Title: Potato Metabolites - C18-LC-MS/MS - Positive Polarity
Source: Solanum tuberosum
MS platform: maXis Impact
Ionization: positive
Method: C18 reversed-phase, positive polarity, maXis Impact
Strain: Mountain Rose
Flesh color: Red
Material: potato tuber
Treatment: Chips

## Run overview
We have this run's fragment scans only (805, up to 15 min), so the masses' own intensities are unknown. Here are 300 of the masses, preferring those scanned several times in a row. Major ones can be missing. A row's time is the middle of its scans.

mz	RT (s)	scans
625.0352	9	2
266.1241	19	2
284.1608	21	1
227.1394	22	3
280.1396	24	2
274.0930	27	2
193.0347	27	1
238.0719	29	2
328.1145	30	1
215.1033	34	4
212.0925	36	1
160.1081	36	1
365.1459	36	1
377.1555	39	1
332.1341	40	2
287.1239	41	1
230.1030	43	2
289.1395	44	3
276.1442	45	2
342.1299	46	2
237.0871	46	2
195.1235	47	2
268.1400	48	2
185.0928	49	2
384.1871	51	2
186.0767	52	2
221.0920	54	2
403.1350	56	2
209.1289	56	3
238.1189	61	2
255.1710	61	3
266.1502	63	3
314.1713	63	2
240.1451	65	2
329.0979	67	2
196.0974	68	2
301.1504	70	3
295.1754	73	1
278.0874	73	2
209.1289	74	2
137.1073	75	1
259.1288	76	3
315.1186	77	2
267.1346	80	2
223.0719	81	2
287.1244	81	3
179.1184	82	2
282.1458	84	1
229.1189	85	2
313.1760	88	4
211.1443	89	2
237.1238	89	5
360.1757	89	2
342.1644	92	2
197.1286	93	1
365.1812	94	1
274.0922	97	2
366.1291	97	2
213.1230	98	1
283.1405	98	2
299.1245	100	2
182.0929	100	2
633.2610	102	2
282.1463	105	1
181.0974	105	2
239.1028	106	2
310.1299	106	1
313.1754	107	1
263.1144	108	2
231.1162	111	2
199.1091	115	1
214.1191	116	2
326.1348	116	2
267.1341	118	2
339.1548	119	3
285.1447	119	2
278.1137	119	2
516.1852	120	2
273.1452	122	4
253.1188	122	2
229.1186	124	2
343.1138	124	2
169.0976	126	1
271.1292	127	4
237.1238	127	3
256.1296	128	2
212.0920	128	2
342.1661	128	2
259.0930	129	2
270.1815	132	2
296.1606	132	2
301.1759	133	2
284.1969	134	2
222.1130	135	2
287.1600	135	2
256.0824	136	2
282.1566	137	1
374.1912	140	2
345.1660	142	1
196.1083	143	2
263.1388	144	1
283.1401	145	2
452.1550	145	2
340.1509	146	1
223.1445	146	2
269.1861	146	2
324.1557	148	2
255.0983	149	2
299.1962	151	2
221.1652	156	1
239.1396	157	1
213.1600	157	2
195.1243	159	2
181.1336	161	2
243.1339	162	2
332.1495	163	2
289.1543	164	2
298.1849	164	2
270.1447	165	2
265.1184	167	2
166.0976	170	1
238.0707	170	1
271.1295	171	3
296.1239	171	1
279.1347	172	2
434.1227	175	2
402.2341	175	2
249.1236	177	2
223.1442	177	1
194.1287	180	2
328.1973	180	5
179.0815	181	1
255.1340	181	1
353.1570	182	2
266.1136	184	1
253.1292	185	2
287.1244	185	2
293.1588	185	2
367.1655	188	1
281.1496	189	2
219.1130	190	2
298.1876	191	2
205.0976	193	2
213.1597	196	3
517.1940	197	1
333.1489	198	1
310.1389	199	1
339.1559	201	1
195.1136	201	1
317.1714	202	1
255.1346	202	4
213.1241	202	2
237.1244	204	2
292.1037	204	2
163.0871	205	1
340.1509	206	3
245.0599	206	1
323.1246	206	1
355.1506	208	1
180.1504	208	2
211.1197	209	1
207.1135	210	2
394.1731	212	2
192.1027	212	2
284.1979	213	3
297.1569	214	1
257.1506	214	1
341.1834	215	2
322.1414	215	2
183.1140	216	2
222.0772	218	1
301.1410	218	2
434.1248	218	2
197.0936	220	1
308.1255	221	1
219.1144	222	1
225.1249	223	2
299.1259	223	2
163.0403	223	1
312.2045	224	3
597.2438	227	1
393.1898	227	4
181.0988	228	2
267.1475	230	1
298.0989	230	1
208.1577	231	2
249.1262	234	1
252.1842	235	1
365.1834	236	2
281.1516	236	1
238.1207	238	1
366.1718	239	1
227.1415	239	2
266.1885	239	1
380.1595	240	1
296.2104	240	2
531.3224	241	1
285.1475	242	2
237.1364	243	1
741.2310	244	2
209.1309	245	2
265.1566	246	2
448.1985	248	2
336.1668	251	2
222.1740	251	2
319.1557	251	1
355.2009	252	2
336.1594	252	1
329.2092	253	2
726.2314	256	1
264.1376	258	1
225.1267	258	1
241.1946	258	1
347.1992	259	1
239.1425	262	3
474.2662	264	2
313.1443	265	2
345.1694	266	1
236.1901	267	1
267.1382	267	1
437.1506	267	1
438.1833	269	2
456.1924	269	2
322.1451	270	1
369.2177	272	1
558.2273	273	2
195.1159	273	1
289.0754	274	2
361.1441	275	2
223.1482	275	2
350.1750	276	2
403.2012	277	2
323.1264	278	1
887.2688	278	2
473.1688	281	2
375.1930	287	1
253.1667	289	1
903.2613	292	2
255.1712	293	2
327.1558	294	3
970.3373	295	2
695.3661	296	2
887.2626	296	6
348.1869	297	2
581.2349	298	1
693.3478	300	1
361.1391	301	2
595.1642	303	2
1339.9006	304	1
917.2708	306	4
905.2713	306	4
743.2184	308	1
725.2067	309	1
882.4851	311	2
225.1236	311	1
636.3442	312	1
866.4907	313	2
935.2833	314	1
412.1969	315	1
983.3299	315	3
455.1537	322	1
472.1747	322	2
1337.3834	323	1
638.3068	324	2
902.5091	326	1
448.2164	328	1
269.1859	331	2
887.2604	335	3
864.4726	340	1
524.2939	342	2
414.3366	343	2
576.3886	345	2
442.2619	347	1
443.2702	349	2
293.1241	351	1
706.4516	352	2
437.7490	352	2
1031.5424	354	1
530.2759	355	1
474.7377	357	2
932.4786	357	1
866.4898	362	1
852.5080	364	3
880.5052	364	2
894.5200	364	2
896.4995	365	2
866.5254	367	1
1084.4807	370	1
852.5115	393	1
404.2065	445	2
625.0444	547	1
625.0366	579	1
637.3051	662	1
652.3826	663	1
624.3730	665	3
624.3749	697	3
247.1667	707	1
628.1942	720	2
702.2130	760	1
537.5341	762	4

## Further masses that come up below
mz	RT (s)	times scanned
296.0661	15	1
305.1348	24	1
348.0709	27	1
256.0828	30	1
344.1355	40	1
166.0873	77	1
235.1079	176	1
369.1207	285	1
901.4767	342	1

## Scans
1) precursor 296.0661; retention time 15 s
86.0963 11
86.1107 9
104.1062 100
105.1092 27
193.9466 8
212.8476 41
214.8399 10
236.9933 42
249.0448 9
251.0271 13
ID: [M+K]+ of C8H20NO6P; best candidate, uncertain: Glycero-3-phosphocholine, C[N+](C)(C)CCOP(=O)([O-])OCC(O)CO. Estimated probability 0.62.
Peaks: 86.0963 = C5H12N+; 104.1062 = C5H14NO+; 236.9933 = C5H11KO6P+ (C3H9N lost)
Chance of each structure for C8H20NO6P [M+K]+: Glycero-3-phosphocholine, C[N+](C)(C)CCOP(=O)([O-])OCC(O)CO: 0.62; other: 0.38

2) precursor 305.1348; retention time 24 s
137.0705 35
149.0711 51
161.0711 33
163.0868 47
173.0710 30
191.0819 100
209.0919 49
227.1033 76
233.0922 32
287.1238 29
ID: Tentative: Deoxyfructosazine (C12H20N2O7, [M+H]+), c1nc(CC(O)C(O)CO)cnc1C(O)C(O)C(O)CO, or a close isomer.
Peaks: 137.0705 = C7H9N2O+; 149.0711 = C8H9N2O+; 161.0711 = C9H9N2O+; 163.0868 = C9H11N2O+; 173.0710 = C10H9N2O+; 191.0819 = C10H11N2O2+; 209.0919 = C10H13N2O3+; 227.1033 = C10H15N2O4+ (C2H6O3 lost); 233.0922 = C12H13N2O3+; 287.1238 = C12H19N2O6+ (H2O lost)

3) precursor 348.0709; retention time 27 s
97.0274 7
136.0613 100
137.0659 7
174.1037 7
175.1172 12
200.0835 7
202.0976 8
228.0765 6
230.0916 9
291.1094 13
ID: [M+H]+ of C10H14N5O7P: adenosine 5'-monophosphate, Nc1ncnc2c1ncn2C1OC(COP(=O)(O)O)C(O)C1O, or an isomer much like it. Estimated probability 0.94.
Peaks: 97.0274 = C5H5O2+; 174.1037 = C10H12N3+
Chance of each structure for C10H14N5O7P [M+H]+: adenosine 5'-monophosphate, Nc1ncnc2c1ncn2C1OC(COP(=O)(O)O)C(O)C1O: 0.45; 2'-Adenylic acid, Nc1ncnc2c1ncn2C1OC(CO)C(O)C1OP(=O)(O)O: 0.06; Nc1ncnc2c1ncn2C1OC(CO)C2OP(O)(O)(O)OC21: 0.06; 7-(5-O-phosphono-ribofuranosyl)-7H-purin-2-amine, N=c1nc2ncn(C3OC(COP(=O)(O)O)C(O)C3O)c2c[nH]1: 0.05; 3'-AMP, Nc1ncnc2c1ncn2C1OC(CO)C(OP(=O)(O)O)C1O: 0.04; other: 0.34

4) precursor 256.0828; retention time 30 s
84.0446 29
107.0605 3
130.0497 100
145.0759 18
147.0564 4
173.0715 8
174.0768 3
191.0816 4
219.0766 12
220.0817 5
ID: [M+H]+ of C11H13NO6; best candidate, uncertain: ribosylnicotinic acid, O=C([O-])c1ccc[n+](C2OC(CO)C(O)C2O)c1. A better scan would help confirm this. Estimated probability 0.57.
Peaks: 84.0446 = C4H6NO+; 130.0497 = C5H8NO3+
Chance of each structure for C11H13NO6 [M+H]+: ribosylnicotinic acid, O=C([O-])c1ccc[n+](C2OC(CO)C(O)C2O)c1: 0.57; other: 0.43

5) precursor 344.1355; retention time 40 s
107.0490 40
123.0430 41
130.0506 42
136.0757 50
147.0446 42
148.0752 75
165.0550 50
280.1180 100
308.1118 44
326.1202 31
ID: [M+H]+ of C15H21NO8; probably N-Fructosyl tyrosine, O=C(O)C(Cc1ccc(O)cc1)NCC1(O)OC(CO)C(O)C1O or a near isomer. Estimated probability 0.77.
Peaks: 107.0490 = C7H7O+; 123.0430 = C7H7O2+; 130.0506 = C5H8NO3+; 136.0757 = C8H10NO+; 147.0446 = C9H7O2+; 148.0752 = C9H10NO+; 165.0550 = C9H9O3+; 280.1180 = C14H18NO5+ (CH2O2 + H2O lost); 308.1118 = C15H18NO6+ (2 H2O lost)
Chance of each structure for C15H21NO8 [M+H]+: N-(1-deoxy-fructopyranos-1-yl)-tyrosine betaine, O=C(O)C(Cc1ccc(O)cc1)NCC1(O)OCC(O)C(O)C1O: 0.16; N-Fructosyl tyrosine, O=C(O)C(Cc1ccc(O)cc1)NCC1(O)OC(CO)C(O)C1O: 0.16; O=C(O)C(Cc1ccc(O)cc1)NCC(=O)C(O)C(O)C(O)CO: 0.04; other: 0.64

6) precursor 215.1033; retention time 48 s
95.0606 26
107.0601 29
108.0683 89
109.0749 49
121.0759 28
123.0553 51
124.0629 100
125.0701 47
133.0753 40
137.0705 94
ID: Ion C9H15N2O4+, likely [M+H]+ of C9H14N2O4; structure open. Estimated probability 0.99.
Peaks: 95.0606 = C5H7N2+; 107.0601 = C6H7N2+; 108.0683 = C6H8N2+•; 109.0749 = C6H9N2+; 121.0759 = C7H9N2+ (C2H6O4 lost); 123.0553 = C6H7N2O+ (C3H8O3 lost); 124.0629 = C6H8N2O+•; 125.0701 = C6H9N2O+ (C3H6O3 lost); 133.0753 = C8H9N2+; 137.0705 = C7H9N2O+ (C2H6O3 lost)
Chance of each structure for C9H14N2O4 [M+H]+: 1-(6-methylpyrazin-2-yl)butane-1,2,3,4-tetrol, Cc1cncc(C(O)C(O)C(O)CO)n1: 0.21; 1-(5-methylpyrazin-2-yl)butane-1,2,3,4-tetrol, Cc1cnc(C(O)C(O)C(O)CO)cn1: 0.11; other: 0.68

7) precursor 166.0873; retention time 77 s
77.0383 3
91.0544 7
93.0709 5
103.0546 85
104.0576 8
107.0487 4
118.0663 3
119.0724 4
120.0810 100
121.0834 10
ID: Putatively Phenylalanine (C9H11NO2, [M+H]+): c1(CC(N)C(=O)O)ccccc1.
Peaks: 91.0544 = C7H7+ benzyl/tropylium; 93.0709 = C7H9+ (piece *Cc1ccccc1); 103.0546 = C8H7+ (CH5NO2 lost); 120.0810 = C8H10N+ phenylalanine immonium

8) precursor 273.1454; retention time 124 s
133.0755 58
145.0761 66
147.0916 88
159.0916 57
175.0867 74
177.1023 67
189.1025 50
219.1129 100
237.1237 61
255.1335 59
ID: Ion C12H21N2O5+, likely [M+H]+ of C12H20N2O5; structure open. Estimated probability 0.99.
Peaks: 133.0755 = C8H9N2+; 145.0761 = C9H9N2+; 159.0916 = C10H11N2+; 175.0867 = C10H11N2O+; 177.1023 = C10H13N2O+; 189.1025 = C11H13N2O+; 219.1129 = C12H15N2O2+ (3 H2O lost); 237.1237 = C12H17N2O3+ (2 H2O lost); 255.1335 = C12H19N2O4+ (H2O lost)
Chance of each structure for C12H20N2O5 [M+H]+: 4-[5-(3,4-dihydroxybutyl)pyrazin-2-yl]butane-1,2,3-triol, OCC(O)CCc1cnc(CC(O)C(O)CO)cn1: 0.18; other: 0.82

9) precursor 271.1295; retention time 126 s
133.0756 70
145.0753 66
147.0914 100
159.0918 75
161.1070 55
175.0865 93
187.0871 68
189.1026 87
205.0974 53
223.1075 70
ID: Ion C12H19N2O5+, likely [M+H]+ of C12H18N2O5; structure open. Estimated probability 0.93.
Peaks: 133.0756 = C8H9N2+; 145.0753 = C9H9N2+; 159.0918 = C10H11N2+; 161.1070 = C10H13N2+; 175.0865 = C10H11N2O+; 187.0871 = C11H11N2O+; 189.1026 = C11H13N2O+; 205.0974 = C11H13N2O2+; 223.1075 = C11H15N2O3+ (CH4O2 lost)
Chance of each structure: OCC(O)C=Cc1cnc(CC(O)C(O)CO)cn1 as [M+H]+: 0.43; 4-[6-(2,3,4-trihydroxybutyl)pyrazin-2-yl]butane-1,2,3-triol, OCC(O)C(O)Cc1cncc(CC(O)C(O)CO)n1 as [M+H-H2O]+: 0.06; other: 0.51

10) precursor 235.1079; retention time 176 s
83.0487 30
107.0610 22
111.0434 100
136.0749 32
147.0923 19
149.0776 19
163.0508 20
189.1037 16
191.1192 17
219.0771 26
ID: [M+H]+ of C12H14N2O3; best candidate, uncertain: COc1ncccc1NCc1ccc(CO)o1. Estimated probability 0.64.
Peaks: 83.0487 = C5H7O+; 107.0610 = C6H7N2+; 111.0434 = C6H7O2+; 136.0749 = C8H10NO+ (C4H5NO2 lost); 163.0508 = C8H7N2O2+ (C4H8O lost); 191.1192 = C11H15N2O+ (CO2 lost); 219.0771 = C11H11N2O3+ (CH4 lost)
Chance of each structure for C12H14N2O3 [M+H]+: COc1ncccc1NCc1ccc(CO)o1: 0.64; other: 0.36

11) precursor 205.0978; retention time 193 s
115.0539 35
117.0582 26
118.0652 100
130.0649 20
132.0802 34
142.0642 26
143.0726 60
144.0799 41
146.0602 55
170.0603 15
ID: [M+H]+, C11H12N2O2, NC(Cc1c[nH]c2ccccc12)C(=O)O, Tryptophan [level 2].
Peaks: 115.0539 = C9H7+ (C2H6N2O2 lost); 117.0582 = C8H7N+•; 118.0652 = C8H8N+ (piece *c1c[nH]c2ccccc12); 130.0649 = C9H8N+ indolylmethyl (quinolinium); 132.0802 = C9H10N+ (piece *Cc1c[nH]c2ccccc12); 142.0642 = C10H8N+ (CH5NO2 lost); 143.0726 = C10H9N+•; 144.0799 = C10H10N+ (CH3NO2 lost); 146.0602 = C9H8NO+ (C2H5NO lost); 170.0603 = C11H8NO+ (H2O + NH3 lost)

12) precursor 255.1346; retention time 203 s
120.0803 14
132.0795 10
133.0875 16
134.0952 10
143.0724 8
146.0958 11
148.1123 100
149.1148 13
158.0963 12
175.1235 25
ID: Ion C12H19N2O4+, likely [M+H]+ of C12H18N2O4; structure open. Estimated probability 0.89.
Peaks: 120.0803 = C8H10N+; 132.0795 = C9H10N+; 133.0875 = C9H11N+•; 134.0952 = C9H12N+; 146.0958 = C10H12N+; 148.1123 = C10H14N+; 158.0963 = C11H12N+; 175.1235 = C11H15N2+ (CH4O4 lost)

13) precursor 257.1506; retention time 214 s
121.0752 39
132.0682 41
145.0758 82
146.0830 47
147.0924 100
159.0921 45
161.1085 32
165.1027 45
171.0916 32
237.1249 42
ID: [M+H]+ of C12H20N2O4; a weak lead is 4-[5-(3,4-dihydroxybutyl)pyrazin-2-yl]butane-1,2-diol, OCC(O)CCc1cnc(CCC(O)CO)cn1 or something close to it. Estimated probability 0.50.
Peaks: 121.0752 = C7H9N2+; 132.0682 = C8H8N2+•; 145.0758 = C9H9N2+; 146.0830 = C9H10N2+•; 159.0921 = C10H11N2+; 165.1027 = C9H13N2O+ (C3H8O3 lost); 171.0916 = C11H11N2+
Chance of each structure for C12H20N2O4 [M+H]+: 4-[5-(3,4-dihydroxybutyl)pyrazin-2-yl]butane-1,2-diol, OCC(O)CCc1cnc(CCC(O)CO)cn1: 0.12; other: 0.88

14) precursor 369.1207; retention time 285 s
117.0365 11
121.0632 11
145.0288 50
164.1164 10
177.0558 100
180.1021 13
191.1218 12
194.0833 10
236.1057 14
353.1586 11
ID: [M+H]+ of C17H20O9; a weak lead is 3-O-Feruloylquinic acid, COc1cc(C=CC(=O)OC2CC(O)(C(=O)O)CC(O)C2O)ccc1O or something close to it. A better scan would help confirm this. Estimated probability 0.50.
Peaks: 145.0288 = C9H5O2+; 177.0558 = C10H9O3+; 236.1057 = C13H16O4+•
Chance of each structure for C17H20O9 [M+H]+: 3-O-Feruloylquinic acid, COc1cc(C=CC(=O)OC2CC(O)(C(=O)O)CC(O)C2O)ccc1O: 0.42; 4-Feruloylquinic acid, COc1cc(C=CC(=O)OC2C(O)CC(O)(C(=O)O)CC2O)ccc1O: 0.06; COc1cc(C=CC(=O)OC2CC(O)(OC=O)CC(O)C2O)ccc1O: 0.04; COc1cc(C=CC(=O)OC2CCC(O)(O)C(O)(C(=O)O)C2)ccc1O: 0.03; other: 0.45

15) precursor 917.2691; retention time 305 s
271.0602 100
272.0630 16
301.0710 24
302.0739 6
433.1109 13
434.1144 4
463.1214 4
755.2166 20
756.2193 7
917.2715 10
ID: Ion C43H49O22+, likely [M]+ of C43H49O22; structure open. Estimated probability 0.86.
Peaks: 271.0602 = C15H11O5+; 301.0710 = C16H13O6+; 433.1109 = C21H21O10+; 755.2166 = C37H39O17+; 917.2715 = C43H49O22+ (precursor)
Chance of each structure for C43H49O22 [M]+: Pelargonidin 3-(4'''-feruloylrutinoside)-5-glucoside, COc1cc(C=CC(=O)OC2C(C)OC(OCC3OC(Oc4cc5c(OC6OC(CO)C(O)C(O)C6O)cc(O)cc5[o+]c4-c4ccc(O)cc4)C(O)C(O)C3O)C(O)C2O)ccc1O: 0.27; other: 0.73

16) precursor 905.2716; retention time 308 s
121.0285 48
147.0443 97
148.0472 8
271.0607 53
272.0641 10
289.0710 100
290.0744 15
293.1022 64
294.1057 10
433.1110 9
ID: Ion C42H49O22+, likely [M+H]+ of C42H48O22; structure open. Estimated probability 0.93.
Peaks: 121.0285 = C7H5O2+; 147.0443 = C9H7O2+; 271.0607 = C15H11O5+; 289.0710 = C15H13O6+; 293.1022 = C15H17O6+; 433.1110 = C21H21O10+
Chance of each structure for C42H48O22 [M+H]+: CC1OC(OCC2OC(OC3=C(c4ccc(O)c(O)c4)OC4=CC(O)C=C(OC5OC(CO)C(O)C(O)C5O)C4=C3)C(O)C(O)C2O)C(O)C(O)C1OC(=O)C=Cc1ccc(O)cc1 (in silico): 0.13; other: 0.87

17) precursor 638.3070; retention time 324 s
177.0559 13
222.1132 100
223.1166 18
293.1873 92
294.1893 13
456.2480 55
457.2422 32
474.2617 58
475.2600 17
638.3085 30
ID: [M+H]+ of C34H43N3O9; best candidate, uncertain: O=C(CCc1ccc(O)c(O)c1)NCCCCN(CCCNC(=O)CCc1ccc(O)c(O)c1)C(=O)CCc1ccc(O)c(O)c1. Estimated probability 0.57. Likely class: Phenols.
Peaks: 177.0559 = C13H7N+•; 222.1132 = C12H16NO3+; 293.1873 = C16H25N2O3+; 456.2480 = C25H34N3O5+; 457.2422 = C23H37O9+; 475.2600 = C29H35N2O4+; 638.3085 = C34H44N3O9+ (precursor)
Chance of each structure for C34H43N3O9 [M+H]+: O=C(CCc1ccc(O)c(O)c1)NCCCCN(CCCNC(=O)CCc1ccc(O)c(O)c1)C(=O)CCc1ccc(O)c(O)c1: 0.57; other: 0.43

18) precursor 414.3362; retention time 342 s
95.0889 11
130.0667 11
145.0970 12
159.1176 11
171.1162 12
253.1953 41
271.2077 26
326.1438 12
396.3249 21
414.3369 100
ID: [M+H]+ of C27H43NO2; a weak lead is Solasodine, CC1CCC2(NC1)OC1CC3C4CC=C5CC(O)CCC5(C)C4CCC3(C)C1C2C or something close to it.

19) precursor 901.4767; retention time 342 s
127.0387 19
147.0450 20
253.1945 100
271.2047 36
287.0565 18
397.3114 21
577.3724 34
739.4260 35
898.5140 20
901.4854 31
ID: [M+H-H2O]+ of C45H74O19; a weak lead is CC(CCC1(O)OC2CC3C4CC=C5CC(OC6OC(CO)C(OC7OC(CO)C(O)C(O)C7O)C(O)C6O)CCC5(C)C4CCC3(C)C2C1C)COC1OC(CO)C(O)C(O)C1O or something close to it. Estimated probability 0.52. Likely class: Steroids and steroid derivatives.
Peaks: 127.0387 = C6H7O3+; 147.0450 = C9H7O2+; 253.1945 = C19H25+; 271.2047 = C19H27O+; 287.0565 = C15H11O6+; 397.3114 = C27H41O2+; 577.3724 = C33H53O8+; 739.4260 = C39H63O13+; 901.4854 = C45H73O18+ (precursor)
Chance of each structure for C45H74O19 [M+H-H2O]+: CC(CCC1(O)OC2CC3C4CC=C5CC(OC6OC(CO)C(O)C(O)C6OC6OC(CO)C(O)C(O)C6O)CCC5(C)C4CCC3(C)C2C1C)COC1OC(CO)C(O)C(O)C1O: 0.04; Melongoside O, CC(CCC1(O)OC2CC3C4CC=C5CC(OC6OC(CO)C(O)C(OC7OC(CO)C(O)C(O)C7O)C6O)CCC5(C)C4CCC3(C)C2C1C)COC1OC(CO)C(O)C(O)C1O: 0.04; CC(CCC1(O)OC2CC3C4CC=C5CC(OC6OC(CO)C(OC7OC(CO)C(O)C(O)C7O)C(O)C6O)CCC5(C)C4CCC3(C)C2C1C)COC1OC(CO)C(O)C(O)C1O: 0.04; other: 0.88

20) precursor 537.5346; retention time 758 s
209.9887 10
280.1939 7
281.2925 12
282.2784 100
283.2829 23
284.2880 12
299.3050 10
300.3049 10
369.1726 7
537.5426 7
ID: Ion C34H69N2O2+, likely [M+H]+ of C34H68N2O2; structure open. Estimated probability 0.80.
Peaks: 282.2784 = C18H36NO+; 299.3050 = C18H39N2O+
Chance of each structure for C34H68N2O2 [M+H]+: N-[2-(hexadecanoylamino)ethyl]hexadecanamide, CCCCCCCCCCCCCCCC(=O)NCCNC(=O)CCCCCCCCCCCCCCC: 0.29; 2-hexyl-N-[2-(2-hexyldecanoylamino)ethyl]decanamide, CCCCCCCCC(CCCCCC)C(=O)NCCNC(=O)C(CCCCCC)CCCCCCCC: 0.04; other: 0.67

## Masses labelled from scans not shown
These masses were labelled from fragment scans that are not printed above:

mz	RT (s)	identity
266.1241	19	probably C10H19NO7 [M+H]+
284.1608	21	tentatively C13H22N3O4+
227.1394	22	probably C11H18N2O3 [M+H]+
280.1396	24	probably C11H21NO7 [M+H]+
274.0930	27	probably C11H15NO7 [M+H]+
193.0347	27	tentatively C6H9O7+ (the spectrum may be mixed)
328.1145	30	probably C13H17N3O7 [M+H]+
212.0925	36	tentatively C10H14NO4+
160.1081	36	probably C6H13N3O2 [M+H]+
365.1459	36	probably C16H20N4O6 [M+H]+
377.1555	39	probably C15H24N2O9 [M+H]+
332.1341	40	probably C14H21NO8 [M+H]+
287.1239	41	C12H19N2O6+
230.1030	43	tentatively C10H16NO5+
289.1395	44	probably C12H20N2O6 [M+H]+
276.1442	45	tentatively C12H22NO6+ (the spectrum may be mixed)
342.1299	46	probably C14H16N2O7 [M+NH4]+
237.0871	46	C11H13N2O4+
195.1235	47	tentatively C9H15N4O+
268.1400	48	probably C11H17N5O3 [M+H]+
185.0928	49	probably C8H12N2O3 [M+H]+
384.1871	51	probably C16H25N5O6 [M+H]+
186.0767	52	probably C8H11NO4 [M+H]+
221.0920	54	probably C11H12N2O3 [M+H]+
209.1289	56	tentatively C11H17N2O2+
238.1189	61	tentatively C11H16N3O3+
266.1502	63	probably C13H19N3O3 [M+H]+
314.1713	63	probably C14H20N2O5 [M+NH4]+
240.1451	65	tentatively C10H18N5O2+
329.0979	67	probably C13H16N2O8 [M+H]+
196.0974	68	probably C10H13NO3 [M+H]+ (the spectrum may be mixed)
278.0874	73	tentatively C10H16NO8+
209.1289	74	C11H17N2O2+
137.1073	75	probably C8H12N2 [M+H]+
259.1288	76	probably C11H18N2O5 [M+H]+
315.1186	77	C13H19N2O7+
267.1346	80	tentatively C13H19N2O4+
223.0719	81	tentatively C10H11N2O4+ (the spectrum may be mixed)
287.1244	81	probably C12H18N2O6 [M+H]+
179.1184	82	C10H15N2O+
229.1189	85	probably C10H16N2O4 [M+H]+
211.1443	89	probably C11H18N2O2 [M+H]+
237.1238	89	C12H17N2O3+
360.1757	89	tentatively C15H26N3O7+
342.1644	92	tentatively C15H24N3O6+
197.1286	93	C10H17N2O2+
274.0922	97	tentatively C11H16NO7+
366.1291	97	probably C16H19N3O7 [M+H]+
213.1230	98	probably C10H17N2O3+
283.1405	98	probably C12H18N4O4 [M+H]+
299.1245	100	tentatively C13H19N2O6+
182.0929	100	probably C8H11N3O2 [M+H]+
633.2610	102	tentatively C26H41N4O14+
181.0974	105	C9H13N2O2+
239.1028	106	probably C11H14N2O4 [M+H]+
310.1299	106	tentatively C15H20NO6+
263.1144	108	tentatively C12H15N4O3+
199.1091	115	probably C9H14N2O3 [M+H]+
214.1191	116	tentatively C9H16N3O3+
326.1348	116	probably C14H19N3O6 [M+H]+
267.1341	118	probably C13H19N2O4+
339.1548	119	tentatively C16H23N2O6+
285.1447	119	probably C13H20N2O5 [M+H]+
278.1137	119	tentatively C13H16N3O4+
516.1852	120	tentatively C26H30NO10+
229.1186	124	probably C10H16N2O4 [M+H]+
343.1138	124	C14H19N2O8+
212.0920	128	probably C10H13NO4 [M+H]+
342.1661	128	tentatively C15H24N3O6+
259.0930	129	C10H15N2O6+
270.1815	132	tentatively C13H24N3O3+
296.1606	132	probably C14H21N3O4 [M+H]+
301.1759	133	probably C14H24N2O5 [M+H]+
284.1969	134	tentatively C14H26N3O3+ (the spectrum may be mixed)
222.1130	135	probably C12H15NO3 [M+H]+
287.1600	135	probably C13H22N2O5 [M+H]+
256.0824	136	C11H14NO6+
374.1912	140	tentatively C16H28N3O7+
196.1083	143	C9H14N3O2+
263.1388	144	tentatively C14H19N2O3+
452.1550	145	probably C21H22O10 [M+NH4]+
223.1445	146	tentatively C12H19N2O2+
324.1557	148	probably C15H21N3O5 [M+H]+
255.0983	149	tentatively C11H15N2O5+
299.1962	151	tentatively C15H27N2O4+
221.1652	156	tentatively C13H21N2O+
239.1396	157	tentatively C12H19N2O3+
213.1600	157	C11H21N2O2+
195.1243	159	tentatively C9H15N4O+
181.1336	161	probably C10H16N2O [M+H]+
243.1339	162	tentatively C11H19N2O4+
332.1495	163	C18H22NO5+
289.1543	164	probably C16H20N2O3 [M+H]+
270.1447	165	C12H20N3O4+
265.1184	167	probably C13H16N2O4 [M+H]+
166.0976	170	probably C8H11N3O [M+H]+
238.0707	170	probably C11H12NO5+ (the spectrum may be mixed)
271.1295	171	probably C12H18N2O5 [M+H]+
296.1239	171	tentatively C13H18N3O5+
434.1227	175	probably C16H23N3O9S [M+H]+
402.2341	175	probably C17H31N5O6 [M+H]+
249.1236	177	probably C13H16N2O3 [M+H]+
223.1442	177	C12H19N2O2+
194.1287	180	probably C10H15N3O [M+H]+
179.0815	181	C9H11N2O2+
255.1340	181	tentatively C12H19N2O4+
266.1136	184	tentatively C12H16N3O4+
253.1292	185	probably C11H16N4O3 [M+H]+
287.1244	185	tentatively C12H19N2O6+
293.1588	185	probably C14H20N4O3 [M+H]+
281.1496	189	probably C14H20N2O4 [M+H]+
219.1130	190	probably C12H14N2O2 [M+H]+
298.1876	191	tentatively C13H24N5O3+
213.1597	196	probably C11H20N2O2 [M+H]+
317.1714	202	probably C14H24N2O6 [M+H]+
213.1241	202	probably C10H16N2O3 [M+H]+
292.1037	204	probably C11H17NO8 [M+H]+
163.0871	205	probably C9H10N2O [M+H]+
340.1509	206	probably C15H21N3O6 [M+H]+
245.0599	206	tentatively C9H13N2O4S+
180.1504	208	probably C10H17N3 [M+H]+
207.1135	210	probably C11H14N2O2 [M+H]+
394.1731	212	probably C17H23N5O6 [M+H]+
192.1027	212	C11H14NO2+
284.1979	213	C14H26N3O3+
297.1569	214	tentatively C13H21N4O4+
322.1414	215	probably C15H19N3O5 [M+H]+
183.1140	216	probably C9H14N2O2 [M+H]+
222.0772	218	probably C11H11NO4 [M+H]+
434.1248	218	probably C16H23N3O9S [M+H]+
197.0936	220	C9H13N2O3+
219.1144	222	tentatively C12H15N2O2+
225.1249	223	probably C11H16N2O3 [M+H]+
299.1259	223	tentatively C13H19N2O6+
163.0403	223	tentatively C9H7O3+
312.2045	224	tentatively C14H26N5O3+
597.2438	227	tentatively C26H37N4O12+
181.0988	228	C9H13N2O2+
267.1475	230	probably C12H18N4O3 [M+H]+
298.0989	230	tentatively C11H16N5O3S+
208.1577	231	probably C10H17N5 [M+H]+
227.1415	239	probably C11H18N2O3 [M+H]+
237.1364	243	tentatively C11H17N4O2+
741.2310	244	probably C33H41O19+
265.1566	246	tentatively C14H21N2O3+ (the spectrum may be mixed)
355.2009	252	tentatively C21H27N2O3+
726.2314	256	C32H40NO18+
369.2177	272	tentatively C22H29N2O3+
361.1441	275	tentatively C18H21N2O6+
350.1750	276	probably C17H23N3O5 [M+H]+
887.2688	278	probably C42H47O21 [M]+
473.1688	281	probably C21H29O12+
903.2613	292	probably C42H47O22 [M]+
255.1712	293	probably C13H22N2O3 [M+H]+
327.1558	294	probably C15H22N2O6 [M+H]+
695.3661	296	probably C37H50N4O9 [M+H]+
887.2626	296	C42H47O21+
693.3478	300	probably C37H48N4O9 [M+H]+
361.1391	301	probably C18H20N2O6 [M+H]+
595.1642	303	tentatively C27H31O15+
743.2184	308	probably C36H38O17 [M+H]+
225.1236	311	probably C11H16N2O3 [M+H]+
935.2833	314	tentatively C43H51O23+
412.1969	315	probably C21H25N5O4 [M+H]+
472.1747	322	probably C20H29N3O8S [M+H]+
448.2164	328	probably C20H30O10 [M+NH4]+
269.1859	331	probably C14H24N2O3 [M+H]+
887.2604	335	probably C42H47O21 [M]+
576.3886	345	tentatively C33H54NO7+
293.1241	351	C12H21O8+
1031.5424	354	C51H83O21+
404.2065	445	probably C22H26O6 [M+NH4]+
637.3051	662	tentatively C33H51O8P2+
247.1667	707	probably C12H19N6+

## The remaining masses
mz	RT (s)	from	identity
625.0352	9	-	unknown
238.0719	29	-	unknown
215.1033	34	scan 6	probably C9H14N2O4 [M+H]+
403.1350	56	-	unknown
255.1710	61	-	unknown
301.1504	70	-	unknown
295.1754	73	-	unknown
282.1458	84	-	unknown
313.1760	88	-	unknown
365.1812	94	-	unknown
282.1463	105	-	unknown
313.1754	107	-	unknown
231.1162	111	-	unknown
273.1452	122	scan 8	probably C12H20N2O5 [M+H]+
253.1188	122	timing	probably [M+H-H2O]+ of the molecule that gives 271.1292 (C12H18N2O5)
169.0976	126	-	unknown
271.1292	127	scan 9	probably C12H18N2O5 [M+H]+
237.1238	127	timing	probably [M+H-2H2O]+ of the molecule that gives 273.1452 (C12H20N2O5)
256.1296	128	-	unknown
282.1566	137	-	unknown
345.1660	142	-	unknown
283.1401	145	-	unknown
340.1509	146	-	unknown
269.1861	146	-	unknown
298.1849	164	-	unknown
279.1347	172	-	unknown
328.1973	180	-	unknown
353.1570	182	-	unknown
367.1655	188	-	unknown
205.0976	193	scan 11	putatively Tryptophan, C11H12N2O2 [M+H]+
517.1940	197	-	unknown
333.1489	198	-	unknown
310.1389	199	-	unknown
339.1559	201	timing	probably [M+Na]+ of the molecule that gives 317.1714 (C14H24N2O6)
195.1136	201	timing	probably [M+H-H2O]+ of the molecule that gives 213.1241 (C10H16N2O3)
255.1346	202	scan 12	probably C12H18N2O4 [M+H]+
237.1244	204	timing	probably [M+H-H2O]+ of the molecule that gives 255.1346 (C12H18N2O4)
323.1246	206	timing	probably [M+H-NH3]+ of the molecule that gives 340.1509 (C15H21N3O6)
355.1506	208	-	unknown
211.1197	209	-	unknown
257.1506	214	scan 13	tentatively 4-[5-(3,4-dihydroxybutyl)pyrazin-2-yl]butane-1,2-diol or an isomer, C12H20N2O4 [M+H]+
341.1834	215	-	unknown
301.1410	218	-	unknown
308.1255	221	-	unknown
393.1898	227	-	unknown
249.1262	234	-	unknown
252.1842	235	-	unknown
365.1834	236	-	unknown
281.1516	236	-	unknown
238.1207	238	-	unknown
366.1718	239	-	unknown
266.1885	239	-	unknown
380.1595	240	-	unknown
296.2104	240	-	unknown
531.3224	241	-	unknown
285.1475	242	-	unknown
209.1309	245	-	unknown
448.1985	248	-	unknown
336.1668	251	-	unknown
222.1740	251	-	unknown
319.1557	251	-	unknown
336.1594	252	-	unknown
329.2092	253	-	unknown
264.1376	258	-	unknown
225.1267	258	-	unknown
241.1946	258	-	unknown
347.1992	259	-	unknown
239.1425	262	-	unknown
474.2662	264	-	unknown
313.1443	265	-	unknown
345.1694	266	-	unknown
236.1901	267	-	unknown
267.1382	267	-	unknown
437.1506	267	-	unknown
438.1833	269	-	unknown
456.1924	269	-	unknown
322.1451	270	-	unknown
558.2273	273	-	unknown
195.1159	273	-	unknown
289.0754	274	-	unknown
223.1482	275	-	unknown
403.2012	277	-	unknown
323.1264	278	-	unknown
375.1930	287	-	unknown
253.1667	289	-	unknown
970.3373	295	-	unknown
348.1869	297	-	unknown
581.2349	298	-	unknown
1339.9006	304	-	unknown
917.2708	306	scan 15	probably C43H49O22 [M]+
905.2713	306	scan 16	probably C42H48O22 [M+H]+
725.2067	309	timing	probably [M+H-H2O]+ of the molecule that gives 743.2184 (C36H38O17)
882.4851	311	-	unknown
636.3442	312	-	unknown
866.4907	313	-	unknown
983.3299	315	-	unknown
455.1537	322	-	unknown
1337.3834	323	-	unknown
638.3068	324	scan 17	tentatively O=C(CCc1ccc(O)c(O)c1)NCCCCN(CCCNC(=O)CCc1ccc(O)c(O)c1)C(=O)CCc1ccc(O)c(O)c1, C34H43N3O9 [M+H]+
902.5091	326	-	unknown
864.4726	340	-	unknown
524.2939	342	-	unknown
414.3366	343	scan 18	tentatively Solasodine or an isomer, C27H43NO2 [M+H]+
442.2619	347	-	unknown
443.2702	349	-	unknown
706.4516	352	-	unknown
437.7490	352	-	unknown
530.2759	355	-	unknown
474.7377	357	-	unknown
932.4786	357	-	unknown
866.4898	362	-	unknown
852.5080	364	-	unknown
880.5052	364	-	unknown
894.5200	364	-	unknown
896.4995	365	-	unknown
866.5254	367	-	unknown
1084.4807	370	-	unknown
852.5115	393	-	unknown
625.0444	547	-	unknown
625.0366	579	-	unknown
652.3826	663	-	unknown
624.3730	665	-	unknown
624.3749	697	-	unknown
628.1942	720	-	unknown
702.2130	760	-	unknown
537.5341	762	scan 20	probably C34H68N2O2 [M+H]+
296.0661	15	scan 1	tentatively Glycero-3-phosphocholine, C8H20NO6P [M+K]+
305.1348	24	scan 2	tentatively Deoxyfructosazine or an isomer, C12H20N2O7 [M+H]+
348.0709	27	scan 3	adenosine 5'-monophosphate or an isomer, C10H14N5O7P [M+H]+
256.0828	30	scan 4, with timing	tentatively ribosylnicotinic acid, C11H13NO6 [M+H]+, though it may just be [M+H-H2O]+ of the molecule that gives 274.0930 (C11H15NO7)
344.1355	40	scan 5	likely N-Fructosyl tyrosine or an isomer, C15H21NO8 [M+H]+
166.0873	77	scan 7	putatively Phenylalanine, C9H11NO2 [M+H]+
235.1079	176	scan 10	tentatively COc1ncccc1NCc1ccc(CO)o1, C12H14N2O3 [M+H]+
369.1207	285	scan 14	tentatively 3-O-Feruloylquinic acid or an isomer, C17H20O9 [M+H]+
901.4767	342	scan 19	tentatively CC(CCC1(O)OC2CC3C4CC=C5CC(OC6OC(CO)C(OC7OC(CO)C(O)C(O)C7O)C(O)C6O)CCC5(C)C4CCC3(C)C2C1C)COC1OC(CO)C(O)C(O)C1O or an isomer, C45H74O19 [M+H-H2O]+

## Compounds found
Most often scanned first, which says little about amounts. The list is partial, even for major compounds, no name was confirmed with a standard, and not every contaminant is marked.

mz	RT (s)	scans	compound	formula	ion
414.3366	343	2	tentatively Solasodine or an isomer	C27H43NO2	[M+H]+
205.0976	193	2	putatively Tryptophan	C11H12N2O2	[M+H]+
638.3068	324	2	tentatively O=C(CCc1ccc(O)c(O)c1)NCCCCN(CCCNC(=O)CCc1ccc(O)c(O)c1)C(=O)CCc1ccc(O)c(O)c1	C34H43N3O9	[M+H]+
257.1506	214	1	tentatively 4-[5-(3,4-dihydroxybutyl)pyrazin-2-yl]butane-1,2-diol or an isomer	C12H20N2O4	[M+H]+
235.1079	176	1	tentatively COc1ncccc1NCc1ccc(CO)o1	C12H14N2O3	[M+H]+
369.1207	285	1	tentatively 3-O-Feruloylquinic acid or an isomer	C17H20O9	[M+H]+
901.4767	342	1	tentatively CC(CCC1(O)OC2CC3C4CC=C5CC(OC6OC(CO)C(OC7OC(CO)C(O)C(O)C7O)C(O)C6O)CCC5(C)C4CCC3(C)C2C1C)COC1OC(CO)C(O)C(O)C1O or an isomer	C45H74O19	[M+H-H2O]+
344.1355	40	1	likely N-Fructosyl tyrosine or an isomer	C15H21NO8	[M+H]+
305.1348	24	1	tentatively Deoxyfructosazine or an isomer	C12H20N2O7	[M+H]+
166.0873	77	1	putatively Phenylalanine	C9H11NO2	[M+H]+
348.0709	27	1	adenosine 5'-monophosphate or an isomer	C10H14N5O7P	[M+H]+
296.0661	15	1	tentatively Glycero-3-phosphocholine	C8H20NO6P	[M+K]+